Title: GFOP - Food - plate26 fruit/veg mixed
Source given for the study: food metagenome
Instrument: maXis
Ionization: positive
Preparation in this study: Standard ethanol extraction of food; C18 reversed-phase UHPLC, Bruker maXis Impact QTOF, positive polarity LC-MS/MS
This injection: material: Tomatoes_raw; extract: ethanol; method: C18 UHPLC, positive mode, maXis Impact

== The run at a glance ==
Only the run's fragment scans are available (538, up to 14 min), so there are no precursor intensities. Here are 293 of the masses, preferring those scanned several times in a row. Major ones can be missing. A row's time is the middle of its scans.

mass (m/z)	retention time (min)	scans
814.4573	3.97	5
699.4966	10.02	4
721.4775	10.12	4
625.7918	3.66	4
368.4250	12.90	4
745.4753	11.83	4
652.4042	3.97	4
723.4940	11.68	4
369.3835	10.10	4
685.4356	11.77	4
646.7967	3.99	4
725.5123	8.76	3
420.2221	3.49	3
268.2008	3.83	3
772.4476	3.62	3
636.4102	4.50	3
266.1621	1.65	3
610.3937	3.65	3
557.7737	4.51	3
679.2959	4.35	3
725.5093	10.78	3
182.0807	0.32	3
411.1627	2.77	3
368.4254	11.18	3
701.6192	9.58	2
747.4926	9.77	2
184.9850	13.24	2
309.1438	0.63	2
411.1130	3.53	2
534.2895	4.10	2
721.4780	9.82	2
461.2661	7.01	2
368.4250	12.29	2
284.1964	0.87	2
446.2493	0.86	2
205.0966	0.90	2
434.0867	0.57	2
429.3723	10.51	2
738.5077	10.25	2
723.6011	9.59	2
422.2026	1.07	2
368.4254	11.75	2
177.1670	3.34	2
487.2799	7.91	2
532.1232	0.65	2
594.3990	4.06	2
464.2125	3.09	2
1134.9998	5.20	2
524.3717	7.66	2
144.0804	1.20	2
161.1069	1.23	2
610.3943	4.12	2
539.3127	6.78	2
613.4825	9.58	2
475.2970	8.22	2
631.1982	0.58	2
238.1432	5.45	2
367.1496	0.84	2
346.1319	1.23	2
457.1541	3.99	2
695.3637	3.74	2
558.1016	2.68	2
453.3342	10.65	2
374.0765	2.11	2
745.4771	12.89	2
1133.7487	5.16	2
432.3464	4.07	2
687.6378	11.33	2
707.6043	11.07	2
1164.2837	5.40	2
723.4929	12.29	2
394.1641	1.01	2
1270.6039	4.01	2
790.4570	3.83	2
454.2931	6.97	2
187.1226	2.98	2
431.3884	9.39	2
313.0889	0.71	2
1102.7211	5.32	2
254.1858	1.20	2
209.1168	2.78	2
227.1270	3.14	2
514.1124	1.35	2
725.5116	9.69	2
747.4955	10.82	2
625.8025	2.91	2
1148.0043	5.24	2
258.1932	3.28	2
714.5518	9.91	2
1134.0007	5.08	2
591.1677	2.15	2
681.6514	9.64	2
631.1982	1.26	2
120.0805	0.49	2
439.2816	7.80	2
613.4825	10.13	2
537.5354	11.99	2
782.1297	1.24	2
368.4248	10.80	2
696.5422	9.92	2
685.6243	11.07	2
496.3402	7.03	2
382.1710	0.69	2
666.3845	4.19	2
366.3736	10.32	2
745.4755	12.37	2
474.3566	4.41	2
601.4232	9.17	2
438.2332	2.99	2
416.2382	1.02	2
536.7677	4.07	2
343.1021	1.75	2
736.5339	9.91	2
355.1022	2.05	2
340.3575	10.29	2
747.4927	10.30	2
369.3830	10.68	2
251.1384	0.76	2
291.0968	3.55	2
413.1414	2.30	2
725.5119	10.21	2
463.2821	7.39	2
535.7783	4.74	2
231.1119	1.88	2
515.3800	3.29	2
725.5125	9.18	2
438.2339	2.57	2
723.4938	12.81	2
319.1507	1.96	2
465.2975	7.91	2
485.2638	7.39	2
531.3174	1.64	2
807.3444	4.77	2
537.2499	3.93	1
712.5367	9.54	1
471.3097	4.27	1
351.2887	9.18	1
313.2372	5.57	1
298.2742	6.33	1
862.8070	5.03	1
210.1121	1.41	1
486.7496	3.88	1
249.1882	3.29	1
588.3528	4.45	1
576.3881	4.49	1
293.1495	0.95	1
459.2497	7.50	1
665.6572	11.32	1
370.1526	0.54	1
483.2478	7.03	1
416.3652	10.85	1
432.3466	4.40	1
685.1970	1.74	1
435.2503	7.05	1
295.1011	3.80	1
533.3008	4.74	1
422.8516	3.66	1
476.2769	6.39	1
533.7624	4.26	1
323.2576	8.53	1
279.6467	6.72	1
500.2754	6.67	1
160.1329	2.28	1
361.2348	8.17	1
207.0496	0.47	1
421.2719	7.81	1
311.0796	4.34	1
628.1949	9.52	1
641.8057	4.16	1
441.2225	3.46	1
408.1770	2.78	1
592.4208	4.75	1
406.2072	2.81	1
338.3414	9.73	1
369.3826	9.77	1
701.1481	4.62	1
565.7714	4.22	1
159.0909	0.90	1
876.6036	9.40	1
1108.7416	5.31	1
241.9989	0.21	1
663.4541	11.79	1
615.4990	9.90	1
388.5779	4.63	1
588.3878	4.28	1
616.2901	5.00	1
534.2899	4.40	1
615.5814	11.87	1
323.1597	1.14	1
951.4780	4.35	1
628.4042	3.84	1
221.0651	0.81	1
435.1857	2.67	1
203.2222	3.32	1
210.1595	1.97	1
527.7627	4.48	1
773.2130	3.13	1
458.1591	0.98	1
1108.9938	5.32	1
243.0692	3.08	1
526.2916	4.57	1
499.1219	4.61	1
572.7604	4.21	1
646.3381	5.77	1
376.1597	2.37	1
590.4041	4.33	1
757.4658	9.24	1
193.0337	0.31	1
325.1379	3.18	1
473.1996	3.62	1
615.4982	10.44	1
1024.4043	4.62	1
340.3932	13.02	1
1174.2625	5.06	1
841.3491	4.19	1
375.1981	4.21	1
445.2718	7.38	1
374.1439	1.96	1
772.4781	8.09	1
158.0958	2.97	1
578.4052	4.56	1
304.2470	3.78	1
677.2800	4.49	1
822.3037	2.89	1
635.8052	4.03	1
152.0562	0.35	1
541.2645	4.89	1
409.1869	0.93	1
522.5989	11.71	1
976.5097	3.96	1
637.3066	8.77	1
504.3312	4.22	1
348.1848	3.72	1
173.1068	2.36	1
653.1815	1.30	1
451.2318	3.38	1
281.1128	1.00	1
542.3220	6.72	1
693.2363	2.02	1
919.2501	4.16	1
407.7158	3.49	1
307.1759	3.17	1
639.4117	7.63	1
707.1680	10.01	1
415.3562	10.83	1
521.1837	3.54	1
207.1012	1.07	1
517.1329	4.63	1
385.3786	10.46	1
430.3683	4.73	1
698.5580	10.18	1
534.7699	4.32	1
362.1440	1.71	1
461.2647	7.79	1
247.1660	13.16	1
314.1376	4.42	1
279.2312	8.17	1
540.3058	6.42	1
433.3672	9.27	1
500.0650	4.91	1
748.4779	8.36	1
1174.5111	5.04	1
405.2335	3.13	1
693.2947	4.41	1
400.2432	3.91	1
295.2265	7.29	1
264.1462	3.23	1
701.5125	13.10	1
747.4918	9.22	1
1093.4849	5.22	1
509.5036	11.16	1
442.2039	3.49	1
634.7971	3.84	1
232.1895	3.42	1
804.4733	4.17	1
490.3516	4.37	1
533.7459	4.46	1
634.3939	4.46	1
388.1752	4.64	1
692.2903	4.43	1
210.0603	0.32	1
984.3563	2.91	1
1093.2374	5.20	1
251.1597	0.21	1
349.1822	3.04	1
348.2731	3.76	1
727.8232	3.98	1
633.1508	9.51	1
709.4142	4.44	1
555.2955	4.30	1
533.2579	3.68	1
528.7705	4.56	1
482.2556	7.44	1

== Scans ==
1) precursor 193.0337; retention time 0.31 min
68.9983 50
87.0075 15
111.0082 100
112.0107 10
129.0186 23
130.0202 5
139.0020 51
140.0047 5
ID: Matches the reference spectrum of Citric acid. Formula C6H8O7, ion [M+H]+, structure O=C(O)CC(O)(CC(=O)O)C(=O)O.
Peaks:
m/z 68.9983 C3HO2+
m/z 87.0075 C3H3O3+
m/z 111.0082 C5H3O3+
m/z 129.0186 C5H5O4+ (loss of CH2O2 + H2O)

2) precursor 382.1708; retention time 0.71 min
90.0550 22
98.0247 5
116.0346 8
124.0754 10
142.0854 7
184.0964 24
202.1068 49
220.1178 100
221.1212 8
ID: Tentatively CC(C)(COC1OC(CO)C(O)C(O)C1O)C(O)C(=O)NCCC(=O)O or a related isomer (C15H27NO10, [M+H]+). Estimated probability 0.56.
Peaks:
m/z 90.0550 C3H8NO2+
m/z 98.0247 C4H4NO2+
m/z 116.0346 C4H6NO3+
m/z 124.0754 C7H10NO+
m/z 142.0854 C7H12NO2+
m/z 184.0964 C9H14NO3+
m/z 202.1068 C9H16NO4+
m/z 220.1178 C9H18NO5+
Candidates for C15H27NO10 [M+H]+, with the chance of each:
CC(C)(COC1OC(CO)C(O)C(O)C1O)C(O)C(=O)NCCC(=O)O, p=0.24
not listed, p=0.76

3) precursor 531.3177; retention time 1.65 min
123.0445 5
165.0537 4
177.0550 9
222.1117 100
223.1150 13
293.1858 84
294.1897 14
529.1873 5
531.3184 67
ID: Likely Kukoamine A, O=C(CCc1ccc(O)c(O)c1)NCCCNCCCCNCCCNC(=O)CCc1ccc(O)c(O)c1 (C28H42N4O6, [M+H]+). Estimated probability 0.82.
Peaks:
m/z 123.0445 C7H7O2+ (*Cc1ccc(O)c(O)c1)
m/z 165.0537 C9H9O3+ (*C(=O)CCc1ccc(O)c(O)c1)
m/z 177.0550 C10H9O3+
m/z 222.1117 C12H16NO3+ (*CCCNC(=O)CCc1ccc(O)c(O)c1)
m/z 293.1858 C16H25N2O3+ (*CCCCNCCCNC(=O)CCc1ccc(O)c(O)c1)
m/z 531.3184 C28H43N4O6+ precursor
Candidates for C28H42N4O6 [M+H]+, with the chance of each:
Kukoamine A, O=C(CCc1ccc(O)c(O)c1)NCCCNCCCCNCCCNC(=O)CCc1ccc(O)c(O)c1, p=0.82
Kukoamine B, NCCCN(CCCCNCCCNC(=O)CCc1ccc(O)c(O)c1)C(=O)CCc1ccc(O)c(O)c1, p=0.14
not listed, p=0.04

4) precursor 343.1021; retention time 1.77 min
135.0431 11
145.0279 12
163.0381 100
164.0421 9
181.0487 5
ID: Likely Caffeic acid hexoside, O=C(C=Cc1ccc(O)c(O)c1)OC1OC(CO)C(O)C(O)C1O or a close isomer (C15H18O9, [M+H]+). Estimated probability 0.80.
Peaks:
m/z 135.0431 C8H7O2+
m/z 145.0279 C9H5O2+
m/z 163.0381 C9H7O3+
m/z 181.0487 C9H9O4+
Candidates for C15H18O9 [M+H]+, with the chance of each:
Caffeic acid hexoside, O=C(C=Cc1ccc(O)c(O)c1)OC1OC(CO)C(O)C(O)C1O, p=0.30
Caffeic acid 3-glucoside, O=C(O)C=Cc1ccc(O)c(OC2OC(CO)C(O)C(O)C2O)c1, p=0.04
not listed, p=0.66

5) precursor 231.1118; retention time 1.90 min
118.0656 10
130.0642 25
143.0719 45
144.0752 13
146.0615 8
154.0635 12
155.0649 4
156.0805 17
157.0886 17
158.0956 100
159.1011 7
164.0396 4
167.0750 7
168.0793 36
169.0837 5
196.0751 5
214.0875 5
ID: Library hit: Tetrahydroharman-3-carboxylic acid; C13H14N2O2; [M+H]+; CC1NC(C(=O)O)Cc2c1[nH]c1ccccc21.
Peaks:
m/z 118.0656 C8H8N+
m/z 130.0642 C9H8N+ indolylmethyl (quinolinium)
m/z 154.0635 C11H8N+ (loss of C2H7NO2)
m/z 156.0805 C11H10N+ (loss of C2H5NO2)
m/z 158.0956 C11H12N+ (loss of C2H3NO2)
m/z 168.0793 C12H10N+ (loss of CH5NO2)
m/z 196.0751 C13H10NO+ (loss of H2O + NH3)
m/z 214.0875 C13H12NO2+ (loss of NH3)

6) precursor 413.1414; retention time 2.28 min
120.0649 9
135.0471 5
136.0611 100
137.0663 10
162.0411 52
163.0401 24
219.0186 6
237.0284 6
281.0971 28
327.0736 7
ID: [M+H]+ of N6-Threonylcarbamoyladenosine (C15H20N6O8); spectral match. CC(O)C(NC(=O)Nc1ncnc2c1ncn2C1OC(CO)C(O)C1O)C(=O)O.
Peaks:
m/z 120.0649 C4H10NO3+ (*NC(C(=O)O)C(C)O)
m/z 162.0411 C6H4N5O+

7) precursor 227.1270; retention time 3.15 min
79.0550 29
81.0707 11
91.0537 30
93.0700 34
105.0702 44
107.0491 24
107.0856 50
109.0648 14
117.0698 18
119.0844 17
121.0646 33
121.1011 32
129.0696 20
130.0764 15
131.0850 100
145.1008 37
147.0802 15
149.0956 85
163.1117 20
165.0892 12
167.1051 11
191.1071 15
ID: Putatively 12-hydroxyjasmonic acid (C12H18O4, [M+H]+): O=C(O)CC1CCC(=O)C1CC=CCCO.
Peaks:
m/z 79.0550 C6H7+
m/z 81.0707 C6H9+
m/z 91.0537 C7H7+
m/z 93.0700 C7H9+
m/z 105.0702 C8H9+
m/z 107.0491 C7H7O+
m/z 107.0856 C8H11+
m/z 109.0648 C7H9O+
m/z 117.0698 C9H9+
m/z 119.0844 C9H11+
m/z 121.0646 C8H9O+
m/z 121.1011 C9H13+
m/z 129.0696 C10H9+
m/z 131.0850 C10H11+
m/z 145.1008 C11H13+
m/z 147.0802 C10H11O+
m/z 149.0956 C10H13O+ (loss of C2H6O3)
m/z 163.1117 C11H15O+ (loss of CH2O2 + H2O)
m/z 167.1051 C10H15O2+ (*C1CCC(=O)C1CC=CCCO)
m/z 191.1071 C12H15O2+ (loss of 2 H2O)

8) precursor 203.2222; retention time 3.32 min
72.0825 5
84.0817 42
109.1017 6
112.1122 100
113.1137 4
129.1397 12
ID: Likely Spermine, NCCCNCCCCNCCCN (C10H26N4, [M+H]+). Much of the strong signal is not assigned to this ion.

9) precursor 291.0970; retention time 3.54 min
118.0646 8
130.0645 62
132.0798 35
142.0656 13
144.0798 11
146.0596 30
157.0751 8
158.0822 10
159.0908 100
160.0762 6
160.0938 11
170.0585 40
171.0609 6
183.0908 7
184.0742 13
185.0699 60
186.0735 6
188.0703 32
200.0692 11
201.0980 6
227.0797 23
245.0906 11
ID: [M+H]+ of C14H14N2O5; best candidate, uncertain: Malonyltryptophan, O=C(O)CC(=O)NC(Cc1c[nH]c2ccccc12)C(=O)O. Estimated probability 0.66. Class: Carboxylic acids and derivatives.
Peaks:
m/z 118.0646 C8H8N+
m/z 130.0645 C9H8N+
m/z 132.0798 C9H10N+
m/z 142.0656 C10H8N+
m/z 144.0798 C10H10N+
m/z 146.0596 C9H8NO+
m/z 157.0751 C10H9N2+
m/z 159.0908 C10H11N2+
m/z 160.0762 C10H10NO+
m/z 170.0585 C11H8NO+
m/z 183.0908 C12H11N2+
m/z 185.0699 C11H9N2O+
m/z 188.0703 C11H10NO2+
m/z 200.0692 C12H10NO2+ (loss of C2H5NO3)
m/z 227.0797 C13H11N2O2+ (loss of CH2O2 + H2O)
m/z 245.0906 C13H13N2O3+ (loss of CH2O2)
Candidates for C14H14N2O5 [M+H]+, with the chance of each:
Malonyltryptophan, O=C(O)CC(=O)NC(Cc1c[nH]c2ccccc12)C(=O)O, p=0.66
not listed, p=0.34

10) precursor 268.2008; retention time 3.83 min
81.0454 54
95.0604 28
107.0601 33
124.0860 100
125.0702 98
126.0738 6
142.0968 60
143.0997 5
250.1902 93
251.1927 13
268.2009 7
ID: [M+H]+ of C14H25N3O2; best candidate, uncertain: CCCCCCCC(=O)NC(CO)Cc1cnc[nH]1. Estimated probability 0.64.
Peaks:
m/z 81.0454 C4H5N2+
m/z 95.0604 C5H7N2+
m/z 107.0601 C6H7N2+
m/z 124.0860 C6H10N3+
m/z 125.0702 C6H9N2O+
m/z 142.0968 C6H12N3O+
m/z 250.1902 C14H24N3O+ (loss of H2O)
m/z 268.2009 C14H26N3O2+ precursor
Candidates for C14H25N3O2 [M+H]+, with the chance of each:
CCCCCCCC(=O)NC(CO)Cc1cnc[nH]1, p=0.64
not listed, p=0.36

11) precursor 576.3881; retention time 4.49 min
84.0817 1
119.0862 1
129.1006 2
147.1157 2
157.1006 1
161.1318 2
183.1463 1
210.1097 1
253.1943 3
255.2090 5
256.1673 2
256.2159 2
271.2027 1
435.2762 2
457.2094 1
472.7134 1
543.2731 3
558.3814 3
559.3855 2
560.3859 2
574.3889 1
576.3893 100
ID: Tentatively 3beta-{O-glucopyranosyloxy}-22alphaN-spirosol-5-ene, CC1CCC2(NC1)OC1CC3C4CC=C5CC(OC6OC(CO)C(O)C(O)C6O)CCC5(C)C4CCC3(C)C1C2C or a related isomer (C33H53NO7, [M+H]+). Estimated probability 0.51.
Peaks:
m/z 84.0817 C5H10N+
m/z 119.0862 C9H11+
m/z 147.1157 C11H15+
m/z 157.1006 C12H13+
m/z 161.1318 C12H17+
m/z 253.1943 C19H25+
m/z 255.2090 C19H27+
m/z 256.1673 C17H22NO+
m/z 435.2762 C25H39O6+
m/z 558.3814 C33H52NO6+ (loss of H2O)
m/z 576.3893 C33H54NO7+ precursor

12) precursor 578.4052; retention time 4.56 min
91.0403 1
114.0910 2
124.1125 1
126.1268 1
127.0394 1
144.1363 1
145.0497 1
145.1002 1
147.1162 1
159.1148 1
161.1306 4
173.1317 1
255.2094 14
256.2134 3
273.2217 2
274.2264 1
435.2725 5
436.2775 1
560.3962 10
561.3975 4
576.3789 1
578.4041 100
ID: Likely CC1CCC2(NC1)OC1CC3C4CCC5CC(OC6OC(CO)C(O)C(O)C6O)CCC5(C)C4CCC3(C)C1C2C or a close isomer (C33H55NO7, [M+H]+). Estimated probability 0.71. Class: Steroids and steroid derivatives.
Peaks:
m/z 114.0910 C6H12NO+
m/z 124.1125 C8H14N+
m/z 126.1268 C8H16N+
m/z 127.0394 C6H7O3+
m/z 145.0497 C6H9O4+
m/z 145.1002 C11H13+
m/z 147.1162 C11H15+
m/z 173.1317 C13H17+
m/z 255.2094 C19H27+
m/z 273.2217 C19H29O+
m/z 435.2725 C25H39O6+
m/z 560.3962 C33H54NO6+ (loss of H2O)
m/z 578.4041 C33H56NO7+ precursor

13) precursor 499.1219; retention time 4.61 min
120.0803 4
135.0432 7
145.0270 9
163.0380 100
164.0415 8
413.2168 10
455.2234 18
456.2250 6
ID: Isochlorogenic acid A, O=C(C=Cc1ccc(O)c(O)c1)OC1CC(O)(C(=O)O)CC(OC(=O)C=Cc2ccc(O)c(O)c2)C1O or a close isomer (C25H24O12, [M+H-H2O]+). Estimated probability 0.90. Class: Organooxygen compounds.
Peaks:
m/z 135.0432 C8H7O2+
m/z 145.0270 C9H5O2+
m/z 163.0380 C9H7O3+
Candidates, with the chance of each:
Isochlorogenic acid A, O=C(C=Cc1ccc(O)c(O)c1)OC1CC(O)(C(=O)O)CC(OC(=O)C=Cc2ccc(O)c(O)c2)C1O as [M+H-H2O]+, p=0.31
3,4-di-O-caffeoylquinic acid, O=C(C=Cc1ccc(O)c(O)c1)OC1CC(O)(C(=O)O)CC(O)C1OC(=O)C=Cc1ccc(O)c(O)c1 as [M+H-H2O]+, p=0.06
Cynarin, O=C(C=Cc1ccc(O)c(O)c1)OC1CC(OC(=O)C=Cc2ccc(O)c(O)c2)(C(=O)O)CC(O)C1O as [M+H-H2O]+, p=0.06
3,4-Dicaffeoyl-1,5-quinolactone, O=C(C=Cc1ccc(O)c(O)c1)OC1CC2(O)CC(OC2=O)C1OC(=O)C=Cc1ccc(O)c(O)c1 as [M+H]+, p=0.05
not listed, p=0.52

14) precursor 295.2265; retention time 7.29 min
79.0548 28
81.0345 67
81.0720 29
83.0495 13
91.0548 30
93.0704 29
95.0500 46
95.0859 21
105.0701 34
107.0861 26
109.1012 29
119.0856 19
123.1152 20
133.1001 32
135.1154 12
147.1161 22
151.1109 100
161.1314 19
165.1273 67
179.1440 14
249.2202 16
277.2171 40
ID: Probably FA 18:3;O, C18H30O3, as [M+H]+. Estimated probability 0.70.
Peaks:
m/z 79.0548 C6H7+
m/z 81.0345 C5H5O+
m/z 83.0495 C5H7O+
m/z 91.0548 C7H7+
m/z 93.0704 C7H9+
m/z 95.0500 C6H7O+
m/z 95.0859 C7H11+
m/z 105.0701 C8H9+
m/z 107.0861 C8H11+
m/z 109.1012 C8H13+
m/z 119.0856 C9H11+
m/z 133.1001 C10H13+
m/z 135.1154 C10H15+
m/z 147.1161 C11H15+
m/z 151.1109 C10H15O+
m/z 161.1314 C12H17+
m/z 165.1273 C11H17O+
m/z 179.1440 C12H19O+
m/z 249.2202 C17H29O+ (loss of CH2O2)
m/z 277.2171 C18H29O2+ (loss of H2O)

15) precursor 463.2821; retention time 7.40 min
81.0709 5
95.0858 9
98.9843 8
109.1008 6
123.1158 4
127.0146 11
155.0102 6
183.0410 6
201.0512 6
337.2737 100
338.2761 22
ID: Tentatively CCCCCC=CCC=CCCCCCCCC(=O)OCC(O)COP(=O)(O)OCC or a related isomer (C23H43O7P, [M+H]+). Estimated probability 0.53.
Peaks:
m/z 81.0709 C6H9+
m/z 95.0858 C7H11+
m/z 98.9843 H4O4P+
m/z 109.1008 C8H13+
m/z 123.1158 C9H15+
m/z 127.0146 C2H8O4P+
m/z 155.0102 C3H8O5P+
m/z 183.0410 C5H12O5P+
m/z 201.0512 C5H14O6P+
m/z 337.2737 C21H37O3+
Candidates for C23H43O7P [M+H]+, with the chance of each:
CCCCCC=CCC=CCCCCCCCC(=O)OCC(O)COP(=O)(O)OCC, p=0.41
CCCCCC=CCC=CCCCCCCCC(=O)OC(CO)COP(=O)(O)OCC (in silico), p=0.05
not listed, p=0.54

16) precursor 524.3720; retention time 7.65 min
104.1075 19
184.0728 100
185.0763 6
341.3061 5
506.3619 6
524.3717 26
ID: lysophosphatidylcholine; LPC 18:0; C26H54NO7P; [M+H]+. Branching and the place of the chain on the backbone are not determined.
Peaks:
m/z 104.1075 C5H14NO+
m/z 184.0728 C5H15NO4P+
m/z 341.3061 C21H41O3+
m/z 506.3619 C26H53NO6P+ (loss of H2O)
m/z 524.3717 C26H55NO7P+ precursor

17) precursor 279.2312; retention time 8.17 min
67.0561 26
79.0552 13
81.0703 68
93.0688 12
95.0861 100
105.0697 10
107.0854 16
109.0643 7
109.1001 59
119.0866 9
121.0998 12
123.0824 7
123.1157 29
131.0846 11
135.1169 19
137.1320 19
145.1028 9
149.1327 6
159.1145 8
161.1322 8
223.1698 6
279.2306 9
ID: [M+H]+ of FA 18:3, C18H30O2; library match, given at the level the spectrum supports. Double-bond position and branching are not determined.
Peaks:
m/z 79.0552 C6H7+
m/z 81.0703 C6H9+
m/z 93.0688 C7H9+
m/z 95.0861 C7H11+
m/z 105.0697 C8H9+
m/z 107.0854 C8H11+
m/z 109.0643 C7H9O+
m/z 109.1001 C8H13+
m/z 119.0866 C9H11+
m/z 121.0998 C9H13+
m/z 123.1157 C9H15+
m/z 131.0846 C10H11+
m/z 135.1169 C10H15+
m/z 137.1320 C10H17+
m/z 149.1327 C11H17+
m/z 161.1322 C12H17+
m/z 223.1698 C14H23O2+ (loss of C4H8)
m/z 279.2306 C18H31O2+ precursor

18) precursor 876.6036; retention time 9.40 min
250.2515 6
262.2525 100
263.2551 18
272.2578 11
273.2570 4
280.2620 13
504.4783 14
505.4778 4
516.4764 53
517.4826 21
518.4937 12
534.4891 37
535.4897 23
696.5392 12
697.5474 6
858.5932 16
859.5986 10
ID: Tentatively the lipid Hex2Cer 34:2;O3 (C46H85NO14, [M+H]+). Estimated probability 0.68.
Peaks:
m/z 250.2515 C17H32N+
m/z 262.2525 C18H32N+
m/z 272.2578 C16H34NO2+
m/z 273.2570 C20H33+
m/z 280.2620 C18H34NO+
m/z 504.4783 C33H62NO2+
m/z 516.4764 C34H62NO2+
m/z 518.4937 C34H64NO2+
m/z 534.4891 C34H64NO3+
m/z 696.5392 C40H74NO8+
m/z 697.5474 C37H77O11+
m/z 858.5932 C46H84NO13+ (loss of H2O)

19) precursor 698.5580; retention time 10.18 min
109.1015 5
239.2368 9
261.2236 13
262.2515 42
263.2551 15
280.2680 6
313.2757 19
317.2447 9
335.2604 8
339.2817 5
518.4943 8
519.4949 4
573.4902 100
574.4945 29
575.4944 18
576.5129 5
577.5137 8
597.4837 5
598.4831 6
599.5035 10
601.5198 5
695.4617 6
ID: Tentatively the lipid HexCer 34:2;O2 (C40H75NO8, [M+H]+). Estimated probability 0.56.
Peaks:
m/z 109.1015 C8H13+
m/z 239.2368 C16H31O+
m/z 262.2515 C18H32N+
m/z 317.2447 C21H33O2+
m/z 518.4943 C34H64NO2+
m/z 519.4949 C38H63+
m/z 573.4902 C37H65O4+
m/z 577.5137 C37H69O4+
m/z 597.4837 C39H65O4+
m/z 598.4831 C38H64NO4+
m/z 599.5035 C39H67O4+
m/z 601.5198 C39H69O4+

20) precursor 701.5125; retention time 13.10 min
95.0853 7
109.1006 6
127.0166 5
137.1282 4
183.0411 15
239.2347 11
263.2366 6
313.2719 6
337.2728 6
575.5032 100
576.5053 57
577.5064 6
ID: Tentatively 1-palmitoyl-2-linoleoyl-glycero-3-phosphoethanol, CCCCCC=CCC=CCCCCCCCC(=O)OC(COC(=O)CCCCCCCCCCCCCCC)COP(=O)(O)OCC or a related isomer (C39H73O8P, [M+H]+). Estimated probability 0.55.
Peaks:
m/z 95.0853 C7H11+
m/z 109.1006 C8H13+
m/z 183.0411 C5H12O5P+
m/z 239.2347 C16H31O+
m/z 263.2366 C18H31O+
m/z 313.2719 C19H37O3+
m/z 337.2728 C21H37O3+
m/z 575.5032 C37H67O4+

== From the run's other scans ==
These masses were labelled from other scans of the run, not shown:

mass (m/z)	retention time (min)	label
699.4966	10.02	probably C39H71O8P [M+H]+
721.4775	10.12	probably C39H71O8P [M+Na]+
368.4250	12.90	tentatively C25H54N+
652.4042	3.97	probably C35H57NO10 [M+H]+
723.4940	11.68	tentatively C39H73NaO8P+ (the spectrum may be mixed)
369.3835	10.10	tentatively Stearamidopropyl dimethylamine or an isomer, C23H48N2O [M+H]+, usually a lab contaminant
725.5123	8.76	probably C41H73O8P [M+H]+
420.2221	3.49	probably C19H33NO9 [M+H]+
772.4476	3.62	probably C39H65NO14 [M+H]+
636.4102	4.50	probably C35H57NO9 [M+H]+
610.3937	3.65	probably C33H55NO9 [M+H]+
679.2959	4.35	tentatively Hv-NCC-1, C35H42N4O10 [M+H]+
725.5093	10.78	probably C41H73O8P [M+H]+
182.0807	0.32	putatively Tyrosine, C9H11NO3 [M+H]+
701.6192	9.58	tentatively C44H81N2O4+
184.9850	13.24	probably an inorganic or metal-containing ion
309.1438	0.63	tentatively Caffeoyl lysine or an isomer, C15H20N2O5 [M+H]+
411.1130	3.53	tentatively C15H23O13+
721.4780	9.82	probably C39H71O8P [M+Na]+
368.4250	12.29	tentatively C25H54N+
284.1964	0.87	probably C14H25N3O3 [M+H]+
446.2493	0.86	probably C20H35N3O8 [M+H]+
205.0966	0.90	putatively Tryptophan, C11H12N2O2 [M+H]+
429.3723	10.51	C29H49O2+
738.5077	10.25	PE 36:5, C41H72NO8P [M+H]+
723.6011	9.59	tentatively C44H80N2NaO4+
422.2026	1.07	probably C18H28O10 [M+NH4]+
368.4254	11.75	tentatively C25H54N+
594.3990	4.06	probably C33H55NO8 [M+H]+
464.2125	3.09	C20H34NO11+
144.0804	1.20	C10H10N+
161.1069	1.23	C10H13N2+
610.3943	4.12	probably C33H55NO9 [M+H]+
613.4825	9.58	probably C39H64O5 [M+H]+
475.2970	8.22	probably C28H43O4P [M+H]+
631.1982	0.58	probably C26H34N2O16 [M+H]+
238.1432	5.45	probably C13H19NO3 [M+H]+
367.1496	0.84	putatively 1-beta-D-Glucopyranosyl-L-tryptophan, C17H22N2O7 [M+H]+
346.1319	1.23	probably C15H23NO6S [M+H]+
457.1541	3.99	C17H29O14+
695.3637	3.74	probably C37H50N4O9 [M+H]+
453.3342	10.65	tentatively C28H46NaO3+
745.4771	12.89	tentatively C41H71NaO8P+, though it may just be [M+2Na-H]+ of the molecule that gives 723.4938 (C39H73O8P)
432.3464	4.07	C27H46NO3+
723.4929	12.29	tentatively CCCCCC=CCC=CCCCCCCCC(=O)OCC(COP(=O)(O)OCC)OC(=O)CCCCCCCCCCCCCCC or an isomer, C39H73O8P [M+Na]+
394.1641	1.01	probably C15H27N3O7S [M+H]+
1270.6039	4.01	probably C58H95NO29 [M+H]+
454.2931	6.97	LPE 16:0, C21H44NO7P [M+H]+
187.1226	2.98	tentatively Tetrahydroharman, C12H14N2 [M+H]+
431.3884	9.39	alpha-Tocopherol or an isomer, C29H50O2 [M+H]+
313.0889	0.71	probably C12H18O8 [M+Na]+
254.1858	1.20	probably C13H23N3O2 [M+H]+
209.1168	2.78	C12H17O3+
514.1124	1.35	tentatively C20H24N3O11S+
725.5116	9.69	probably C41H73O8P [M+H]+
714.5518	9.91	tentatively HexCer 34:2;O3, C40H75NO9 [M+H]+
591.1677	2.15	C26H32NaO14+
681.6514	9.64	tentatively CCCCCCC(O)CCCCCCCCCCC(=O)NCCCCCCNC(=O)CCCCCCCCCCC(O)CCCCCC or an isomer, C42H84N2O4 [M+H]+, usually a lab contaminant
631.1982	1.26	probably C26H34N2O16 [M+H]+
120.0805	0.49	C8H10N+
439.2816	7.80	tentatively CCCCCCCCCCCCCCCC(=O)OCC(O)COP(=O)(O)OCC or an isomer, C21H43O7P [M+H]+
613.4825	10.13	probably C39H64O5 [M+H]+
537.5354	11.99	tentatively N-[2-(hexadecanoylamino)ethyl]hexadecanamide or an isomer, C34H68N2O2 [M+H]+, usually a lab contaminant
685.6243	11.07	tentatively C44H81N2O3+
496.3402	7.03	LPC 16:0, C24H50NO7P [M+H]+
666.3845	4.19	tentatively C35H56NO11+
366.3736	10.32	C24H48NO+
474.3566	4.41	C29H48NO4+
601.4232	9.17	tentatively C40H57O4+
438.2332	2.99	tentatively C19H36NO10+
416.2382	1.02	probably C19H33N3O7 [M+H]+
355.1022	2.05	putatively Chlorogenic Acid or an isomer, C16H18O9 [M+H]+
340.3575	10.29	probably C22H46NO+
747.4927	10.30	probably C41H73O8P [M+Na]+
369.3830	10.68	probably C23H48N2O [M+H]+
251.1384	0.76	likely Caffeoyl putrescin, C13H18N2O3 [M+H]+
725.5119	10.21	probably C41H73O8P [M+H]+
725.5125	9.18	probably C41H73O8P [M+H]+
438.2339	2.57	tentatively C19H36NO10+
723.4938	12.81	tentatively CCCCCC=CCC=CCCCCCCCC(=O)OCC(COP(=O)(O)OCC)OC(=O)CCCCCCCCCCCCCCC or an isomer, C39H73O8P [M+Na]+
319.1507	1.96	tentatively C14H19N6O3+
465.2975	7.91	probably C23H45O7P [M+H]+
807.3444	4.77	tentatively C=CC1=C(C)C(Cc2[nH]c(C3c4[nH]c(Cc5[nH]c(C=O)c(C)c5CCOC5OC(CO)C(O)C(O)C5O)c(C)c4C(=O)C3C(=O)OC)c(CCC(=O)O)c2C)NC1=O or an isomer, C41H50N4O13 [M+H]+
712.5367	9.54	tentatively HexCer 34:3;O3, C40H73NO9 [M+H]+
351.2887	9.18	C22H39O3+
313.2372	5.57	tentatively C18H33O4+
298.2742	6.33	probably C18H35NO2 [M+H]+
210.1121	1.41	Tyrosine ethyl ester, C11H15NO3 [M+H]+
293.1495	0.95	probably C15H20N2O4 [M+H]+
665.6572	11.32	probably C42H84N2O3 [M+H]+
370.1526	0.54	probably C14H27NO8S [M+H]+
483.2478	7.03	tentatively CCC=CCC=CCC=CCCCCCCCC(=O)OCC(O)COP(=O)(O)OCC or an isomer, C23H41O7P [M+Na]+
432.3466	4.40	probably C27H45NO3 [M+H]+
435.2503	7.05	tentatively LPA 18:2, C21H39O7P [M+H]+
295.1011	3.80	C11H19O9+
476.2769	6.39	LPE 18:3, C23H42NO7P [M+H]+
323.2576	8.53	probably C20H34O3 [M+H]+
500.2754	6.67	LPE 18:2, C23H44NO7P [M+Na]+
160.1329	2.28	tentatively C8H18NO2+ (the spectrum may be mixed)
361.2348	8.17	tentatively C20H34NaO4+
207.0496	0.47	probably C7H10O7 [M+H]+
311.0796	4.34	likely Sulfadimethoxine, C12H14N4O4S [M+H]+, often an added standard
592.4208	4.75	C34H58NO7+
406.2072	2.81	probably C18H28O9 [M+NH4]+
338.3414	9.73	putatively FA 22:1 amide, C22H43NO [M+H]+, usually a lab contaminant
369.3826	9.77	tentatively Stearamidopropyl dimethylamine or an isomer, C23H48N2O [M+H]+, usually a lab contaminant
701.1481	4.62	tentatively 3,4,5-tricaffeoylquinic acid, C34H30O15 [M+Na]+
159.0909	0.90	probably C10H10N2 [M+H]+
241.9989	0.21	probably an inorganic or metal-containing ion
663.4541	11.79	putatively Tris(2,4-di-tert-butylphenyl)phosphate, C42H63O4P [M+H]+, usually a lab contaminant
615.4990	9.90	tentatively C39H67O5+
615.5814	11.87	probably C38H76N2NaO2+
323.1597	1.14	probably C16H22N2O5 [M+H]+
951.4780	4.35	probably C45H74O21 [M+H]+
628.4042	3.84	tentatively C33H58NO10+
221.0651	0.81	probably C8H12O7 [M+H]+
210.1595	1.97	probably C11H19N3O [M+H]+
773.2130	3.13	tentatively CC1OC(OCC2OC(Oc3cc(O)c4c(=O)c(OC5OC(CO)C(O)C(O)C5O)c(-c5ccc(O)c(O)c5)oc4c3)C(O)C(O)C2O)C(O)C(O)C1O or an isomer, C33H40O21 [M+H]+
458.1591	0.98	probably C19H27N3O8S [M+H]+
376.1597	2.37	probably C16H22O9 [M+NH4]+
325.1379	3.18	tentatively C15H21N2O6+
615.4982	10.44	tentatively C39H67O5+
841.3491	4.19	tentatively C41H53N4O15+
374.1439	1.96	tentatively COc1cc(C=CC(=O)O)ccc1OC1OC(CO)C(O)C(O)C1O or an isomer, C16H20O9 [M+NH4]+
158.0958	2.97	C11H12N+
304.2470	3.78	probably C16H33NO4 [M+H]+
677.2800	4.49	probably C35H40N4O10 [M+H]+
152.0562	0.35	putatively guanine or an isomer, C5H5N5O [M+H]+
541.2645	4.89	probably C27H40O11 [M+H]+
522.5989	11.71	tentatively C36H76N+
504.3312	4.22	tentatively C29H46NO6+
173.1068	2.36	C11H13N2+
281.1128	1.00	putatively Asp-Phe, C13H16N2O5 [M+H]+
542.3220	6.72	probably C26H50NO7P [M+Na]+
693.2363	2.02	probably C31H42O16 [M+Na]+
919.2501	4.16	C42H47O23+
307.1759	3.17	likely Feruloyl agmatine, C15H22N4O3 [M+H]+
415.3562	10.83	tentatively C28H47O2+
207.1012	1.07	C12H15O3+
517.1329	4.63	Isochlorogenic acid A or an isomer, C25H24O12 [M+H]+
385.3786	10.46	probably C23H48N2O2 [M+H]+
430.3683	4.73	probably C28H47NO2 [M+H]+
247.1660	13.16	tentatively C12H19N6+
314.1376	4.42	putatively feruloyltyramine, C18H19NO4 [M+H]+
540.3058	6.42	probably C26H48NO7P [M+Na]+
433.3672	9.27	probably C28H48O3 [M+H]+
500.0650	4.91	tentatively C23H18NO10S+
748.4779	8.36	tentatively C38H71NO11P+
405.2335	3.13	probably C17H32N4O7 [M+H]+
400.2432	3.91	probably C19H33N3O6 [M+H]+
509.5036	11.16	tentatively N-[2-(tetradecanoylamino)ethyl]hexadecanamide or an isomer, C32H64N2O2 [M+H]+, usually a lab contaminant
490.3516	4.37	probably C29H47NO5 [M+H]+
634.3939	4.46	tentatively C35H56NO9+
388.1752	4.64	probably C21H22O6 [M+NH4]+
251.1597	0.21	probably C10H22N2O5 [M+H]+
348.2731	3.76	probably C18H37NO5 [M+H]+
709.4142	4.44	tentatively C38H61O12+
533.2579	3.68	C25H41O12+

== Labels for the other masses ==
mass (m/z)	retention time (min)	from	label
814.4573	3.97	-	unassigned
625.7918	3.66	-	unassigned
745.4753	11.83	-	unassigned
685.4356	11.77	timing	probably [M+Na]+ of the molecule that gives 663.4541 (putatively Tris(2,4-di-tert-butylphenyl)phosphate), usually a lab contaminant
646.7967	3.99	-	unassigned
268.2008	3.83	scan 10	tentatively CCCCCCCC(=O)NC(CO)Cc1cnc[nH]1, C14H25N3O2 [M+H]+
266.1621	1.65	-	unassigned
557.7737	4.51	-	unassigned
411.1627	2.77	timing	probably [M+Na]+ of the molecule that gives 406.2072 (C18H28O9)
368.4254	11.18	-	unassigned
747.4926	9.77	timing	probably [M+Na]+ of the molecule that gives 725.5116 (C41H73O8P)
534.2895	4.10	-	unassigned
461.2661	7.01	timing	probably [M+H]+ of the molecule that gives 483.2478 (tentatively CCC=CCC=CCC=CCCCCCCCC(=O)OCC(O)COP(=O)(O)OCC or an isomer)
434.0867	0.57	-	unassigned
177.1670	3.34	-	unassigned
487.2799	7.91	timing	probably [M+Na]+ of the molecule that gives 465.2975 (C23H45O7P)
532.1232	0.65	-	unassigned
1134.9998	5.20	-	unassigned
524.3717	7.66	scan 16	LPC 18:0, C26H54NO7P [M+H]+
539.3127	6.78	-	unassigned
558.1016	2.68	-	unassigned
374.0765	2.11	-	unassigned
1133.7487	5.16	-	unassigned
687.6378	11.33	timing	probably [M+Na]+ of the molecule that gives 665.6572 (C42H84N2O3)
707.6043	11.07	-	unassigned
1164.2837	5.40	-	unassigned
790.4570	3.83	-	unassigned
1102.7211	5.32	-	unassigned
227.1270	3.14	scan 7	putatively 12-hydroxyjasmonic acid, C12H18O4 [M+H]+
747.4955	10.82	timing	probably [M+Na]+ of the molecule that gives 725.5093 (C41H73O8P)
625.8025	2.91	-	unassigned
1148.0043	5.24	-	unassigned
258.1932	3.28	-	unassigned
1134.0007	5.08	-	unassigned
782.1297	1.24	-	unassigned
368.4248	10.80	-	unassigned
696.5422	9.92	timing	probably [M+H-H2O]+ of the molecule that gives 714.5518 (tentatively HexCer 34:2;O3)
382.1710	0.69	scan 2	tentatively CC(C)(COC1OC(CO)C(O)C(O)C1O)C(O)C(=O)NCCC(=O)O or an isomer, C15H27NO10 [M+H]+
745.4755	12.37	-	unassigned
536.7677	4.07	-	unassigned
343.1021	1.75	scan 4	likely Caffeic acid hexoside or an isomer, C15H18O9 [M+H]+
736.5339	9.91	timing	probably [M+Na]+ of the molecule that gives 714.5518 (tentatively HexCer 34:2;O3)
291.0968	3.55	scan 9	tentatively Malonyltryptophan, C14H14N2O5 [M+H]+
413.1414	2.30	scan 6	putatively N6-Threonylcarbamoyladenosine, C15H20N6O8 [M+H]+
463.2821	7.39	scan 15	tentatively CCCCCC=CCC=CCCCCCCCC(=O)OCC(O)COP(=O)(O)OCC or an isomer, C23H43O7P [M+H]+
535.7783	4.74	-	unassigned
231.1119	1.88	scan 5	putatively Tetrahydroharman-3-carboxylic acid, C13H14N2O2 [M+H]+
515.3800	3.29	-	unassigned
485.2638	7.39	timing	probably [M+Na]+ of the molecule that gives 463.2821 (tentatively CCCCCC=CCC=CCCCCCCCC(=O)OCC(O)COP(=O)(O)OCC or an isomer)
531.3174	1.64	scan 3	likely Kukoamine A, C28H42N4O6 [M+H]+
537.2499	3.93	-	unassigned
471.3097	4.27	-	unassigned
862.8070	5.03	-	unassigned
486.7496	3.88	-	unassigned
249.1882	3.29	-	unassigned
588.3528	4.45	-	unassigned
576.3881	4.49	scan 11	tentatively 3beta-{O-glucopyranosyloxy}-22alphaN-spirosol-5-ene or an isomer, C33H53NO7 [M+H]+
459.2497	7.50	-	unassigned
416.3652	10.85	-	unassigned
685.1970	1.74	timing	probably [2M+H]+ of the molecule that gives 343.1021 (likely Caffeic acid hexoside or an isomer)
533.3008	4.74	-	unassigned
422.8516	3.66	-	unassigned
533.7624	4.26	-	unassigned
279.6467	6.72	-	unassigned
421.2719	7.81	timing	probably [M+H-H2O]+ of the molecule that gives 439.2816 (tentatively CCCCCCCCCCCCCCCC(=O)OCC(O)COP(=O)(O)OCC or an isomer)
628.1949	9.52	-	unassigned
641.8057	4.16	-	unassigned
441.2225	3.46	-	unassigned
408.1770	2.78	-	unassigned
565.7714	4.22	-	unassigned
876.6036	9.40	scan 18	tentatively Hex2Cer 34:2;O3, C46H85NO14 [M+H]+
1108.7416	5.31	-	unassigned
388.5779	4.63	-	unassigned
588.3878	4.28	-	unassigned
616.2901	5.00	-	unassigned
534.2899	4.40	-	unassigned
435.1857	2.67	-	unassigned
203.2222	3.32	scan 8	likely Spermine, C10H26N4 [M+H]+ (the spectrum may be mixed)
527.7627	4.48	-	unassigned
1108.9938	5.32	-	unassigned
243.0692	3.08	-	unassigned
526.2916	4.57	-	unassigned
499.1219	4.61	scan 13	Isochlorogenic acid A or an isomer, C25H24O12 [M+H-H2O]+
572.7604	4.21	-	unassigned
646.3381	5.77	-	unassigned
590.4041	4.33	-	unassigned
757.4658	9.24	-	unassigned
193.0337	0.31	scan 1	putatively Citric acid, C6H8O7 [M+H]+
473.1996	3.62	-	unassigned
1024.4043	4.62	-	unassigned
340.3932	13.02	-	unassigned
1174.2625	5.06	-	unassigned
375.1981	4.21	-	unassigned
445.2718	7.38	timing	probably [M+H-H2O]+ of the molecule that gives 463.2821 (tentatively CCCCCC=CCC=CCCCCCCCC(=O)OCC(O)COP(=O)(O)OCC or an isomer)
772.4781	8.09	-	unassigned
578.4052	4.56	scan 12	likely CC1CCC2(NC1)OC1CC3C4CCC5CC(OC6OC(CO)C(O)C(O)C6O)CCC5(C)C4CCC3(C)C1C2C or an isomer, C33H55NO7 [M+H]+
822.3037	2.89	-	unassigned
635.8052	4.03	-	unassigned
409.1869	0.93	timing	probably [2M+H]+ of the molecule that gives 205.0966 (putatively Tryptophan)
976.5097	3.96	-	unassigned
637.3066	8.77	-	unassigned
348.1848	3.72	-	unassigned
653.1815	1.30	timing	probably [M+Na]+ of the molecule that gives 631.1982 (C26H34N2O16)
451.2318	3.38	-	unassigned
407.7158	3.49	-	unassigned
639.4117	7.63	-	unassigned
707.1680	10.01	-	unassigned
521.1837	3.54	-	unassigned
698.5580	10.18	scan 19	tentatively HexCer 34:2;O2, C40H75NO8 [M+H]+
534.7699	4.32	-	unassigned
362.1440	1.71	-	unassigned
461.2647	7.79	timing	probably [M+Na]+ of the molecule that gives 439.2816 (tentatively CCCCCCCCCCCCCCCC(=O)OCC(O)COP(=O)(O)OCC or an isomer)
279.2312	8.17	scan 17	putatively FA 18:3, C18H30O2 [M+H]+
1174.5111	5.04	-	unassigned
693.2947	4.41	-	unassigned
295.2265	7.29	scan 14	likely FA 18:3;O, C18H30O3 [M+H]+
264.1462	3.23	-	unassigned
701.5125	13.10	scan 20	tentatively 1-palmitoyl-2-linoleoyl-glycero-3-phosphoethanol or an isomer, C39H73O8P [M+H]+
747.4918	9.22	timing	probably [M+Na]+ of the molecule that gives 725.5125 (C41H73O8P)
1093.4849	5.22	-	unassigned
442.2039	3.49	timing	probably [M+Na]+ of the molecule that gives 420.2221 (C19H33NO9)
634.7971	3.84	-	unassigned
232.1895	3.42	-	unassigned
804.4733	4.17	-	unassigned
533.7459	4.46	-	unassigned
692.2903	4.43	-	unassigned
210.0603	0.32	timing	probably [M+NH4]+ of the molecule that gives 193.0337 (putatively Citric acid)
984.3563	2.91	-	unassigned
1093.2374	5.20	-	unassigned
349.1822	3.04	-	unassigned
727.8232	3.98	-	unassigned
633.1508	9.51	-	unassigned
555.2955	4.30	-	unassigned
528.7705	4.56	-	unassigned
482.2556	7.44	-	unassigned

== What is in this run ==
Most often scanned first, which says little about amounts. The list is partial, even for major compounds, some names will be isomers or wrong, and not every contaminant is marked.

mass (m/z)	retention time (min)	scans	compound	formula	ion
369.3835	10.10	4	tentatively Stearamidopropyl dimethylamine or an isomer, usually a lab contaminant	C23H48N2O	[M+H]+
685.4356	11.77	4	putatively Tris(2,4-di-tert-butylphenyl)phosphate, usually a lab contaminant	C42H63O4P	probably [M+Na]+
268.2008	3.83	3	tentatively CCCCCCCC(=O)NC(CO)Cc1cnc[nH]1	C14H25N3O2	[M+H]+
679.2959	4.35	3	tentatively Hv-NCC-1	C35H42N4O10	[M+H]+
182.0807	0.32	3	putatively Tyrosine	C9H11NO3	[M+H]+
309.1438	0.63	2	tentatively Caffeoyl lysine or an isomer	C15H20N2O5	[M+H]+
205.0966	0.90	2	putatively Tryptophan	C11H12N2O2	[M+H]+
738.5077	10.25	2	PE 36:5	C41H72NO8P	[M+H]+
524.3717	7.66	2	LPC 18:0	C26H54NO7P	[M+H]+
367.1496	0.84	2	putatively 1-beta-D-Glucopyranosyl-L-tryptophan	C17H22N2O7	[M+H]+
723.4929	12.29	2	tentatively CCCCCC=CCC=CCCCCCCCC(=O)OCC(COP(=O)(O)OCC)OC(=O)CCCCCCCCCCCCCCC or an isomer	C39H73O8P	[M+Na]+
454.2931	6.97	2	LPE 16:0	C21H44NO7P	[M+H]+
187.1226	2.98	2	tentatively Tetrahydroharman	C12H14N2	[M+H]+
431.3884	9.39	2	alpha-Tocopherol or an isomer	C29H50O2	[M+H]+
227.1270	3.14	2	putatively 12-hydroxyjasmonic acid	C12H18O4	[M+H]+
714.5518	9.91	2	tentatively HexCer 34:2;O3	C40H75NO9	[M+H]+
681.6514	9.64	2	tentatively CCCCCCC(O)CCCCCCCCCCC(=O)NCCCCCCNC(=O)CCCCCCCCCCC(O)CCCCCC or an isomer, usually a lab contaminant	C42H84N2O4	[M+H]+
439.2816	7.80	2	tentatively CCCCCCCCCCCCCCCC(=O)OCC(O)COP(=O)(O)OCC or an isomer	C21H43O7P	[M+H]+
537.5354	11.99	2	tentatively N-[2-(hexadecanoylamino)ethyl]hexadecanamide or an isomer, usually a lab contaminant	C34H68N2O2	[M+H]+
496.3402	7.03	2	LPC 16:0	C24H50NO7P	[M+H]+
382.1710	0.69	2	tentatively CC(C)(COC1OC(CO)C(O)C(O)C1O)C(O)C(=O)NCCC(=O)O or an isomer	C15H27NO10	[M+H]+
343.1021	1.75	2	likely Caffeic acid hexoside or an isomer	C15H18O9	[M+H]+
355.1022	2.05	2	putatively Chlorogenic Acid or an isomer	C16H18O9	[M+H]+
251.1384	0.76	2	likely Caffeoyl putrescin	C13H18N2O3	[M+H]+
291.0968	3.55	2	tentatively Malonyltryptophan	C14H14N2O5	[M+H]+
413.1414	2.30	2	putatively N6-Threonylcarbamoyladenosine	C15H20N6O8	[M+H]+
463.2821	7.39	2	tentatively CCCCCC=CCC=CCCCCCCCC(=O)OCC(O)COP(=O)(O)OCC or an isomer	C23H43O7P	[M+H]+
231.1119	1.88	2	putatively Tetrahydroharman-3-carboxylic acid	C13H14N2O2	[M+H]+
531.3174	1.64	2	likely Kukoamine A	C28H42N4O6	[M+H]+
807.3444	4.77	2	tentatively C=CC1=C(C)C(Cc2[nH]c(C3c4[nH]c(Cc5[nH]c(C=O)c(C)c5CCOC5OC(CO)C(O)C(O)C5O)c(C)c4C(=O)C3C(=O)OC)c(CCC(=O)O)c2C)NC1=O or an isomer	C41H50N4O13	[M+H]+
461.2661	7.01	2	tentatively CCC=CCC=CCC=CCCCCCCCC(=O)OCC(O)COP(=O)(O)OCC or an isomer	C23H41O7P	probably [M+H]+
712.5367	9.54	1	tentatively HexCer 34:3;O3	C40H73NO9	[M+H]+
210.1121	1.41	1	Tyrosine ethyl ester	C11H15NO3	[M+H]+
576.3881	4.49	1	tentatively 3beta-{O-glucopyranosyloxy}-22alphaN-spirosol-5-ene or an isomer	C33H53NO7	[M+H]+
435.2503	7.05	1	tentatively LPA 18:2	C21H39O7P	[M+H]+
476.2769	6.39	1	LPE 18:3	C23H42NO7P	[M+H]+
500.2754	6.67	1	LPE 18:2	C23H44NO7P	[M+Na]+
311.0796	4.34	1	likely Sulfadimethoxine, often an added standard	C12H14N4O4S	[M+H]+
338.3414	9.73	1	putatively FA 22:1 amide, usually a lab contaminant	C22H43NO	[M+H]+
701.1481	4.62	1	tentatively 3,4,5-tricaffeoylquinic acid	C34H30O15	[M+Na]+
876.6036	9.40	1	tentatively Hex2Cer 34:2;O3	C46H85NO14	[M+H]+
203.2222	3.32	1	likely Spermine (the spectrum may be mixed)	C10H26N4	[M+H]+
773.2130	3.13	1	tentatively CC1OC(OCC2OC(Oc3cc(O)c4c(=O)c(OC5OC(CO)C(O)C(O)C5O)c(-c5ccc(O)c(O)c5)oc4c3)C(O)C(O)C2O)C(O)C(O)C1O or an isomer	C33H40O21	[M+H]+
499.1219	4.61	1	Isochlorogenic acid A or an isomer	C25H24O12	[M+H-H2O]+
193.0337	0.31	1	putatively Citric acid	C6H8O7	[M+H]+
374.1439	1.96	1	tentatively COc1cc(C=CC(=O)O)ccc1OC1OC(CO)C(O)C(O)C1O or an isomer	C16H20O9	[M+NH4]+
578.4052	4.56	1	likely CC1CCC2(NC1)OC1CC3C4CCC5CC(OC6OC(CO)C(O)C(O)C6O)CCC5(C)C4CCC3(C)C1C2C or an isomer	C33H55NO7	[M+H]+
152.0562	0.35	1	putatively guanine or an isomer	C5H5N5O	[M+H]+
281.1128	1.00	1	putatively Asp-Phe	C13H16N2O5	[M+H]+
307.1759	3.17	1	likely Feruloyl agmatine	C15H22N4O3	[M+H]+
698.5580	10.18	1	tentatively HexCer 34:2;O2	C40H75NO8	[M+H]+
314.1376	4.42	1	putatively feruloyltyramine	C18H19NO4	[M+H]+
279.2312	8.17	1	putatively FA 18:3	C18H30O2	[M+H]+
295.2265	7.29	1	likely FA 18:3;O	C18H30O3	[M+H]+
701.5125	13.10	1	tentatively 1-palmitoyl-2-linoleoyl-glycero-3-phosphoethanol or an isomer	C39H73O8P	[M+H]+
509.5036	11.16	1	tentatively N-[2-(tetradecanoylamino)ethyl]hexadecanamide or an isomer, usually a lab contaminant	C32H64N2O2	[M+H]+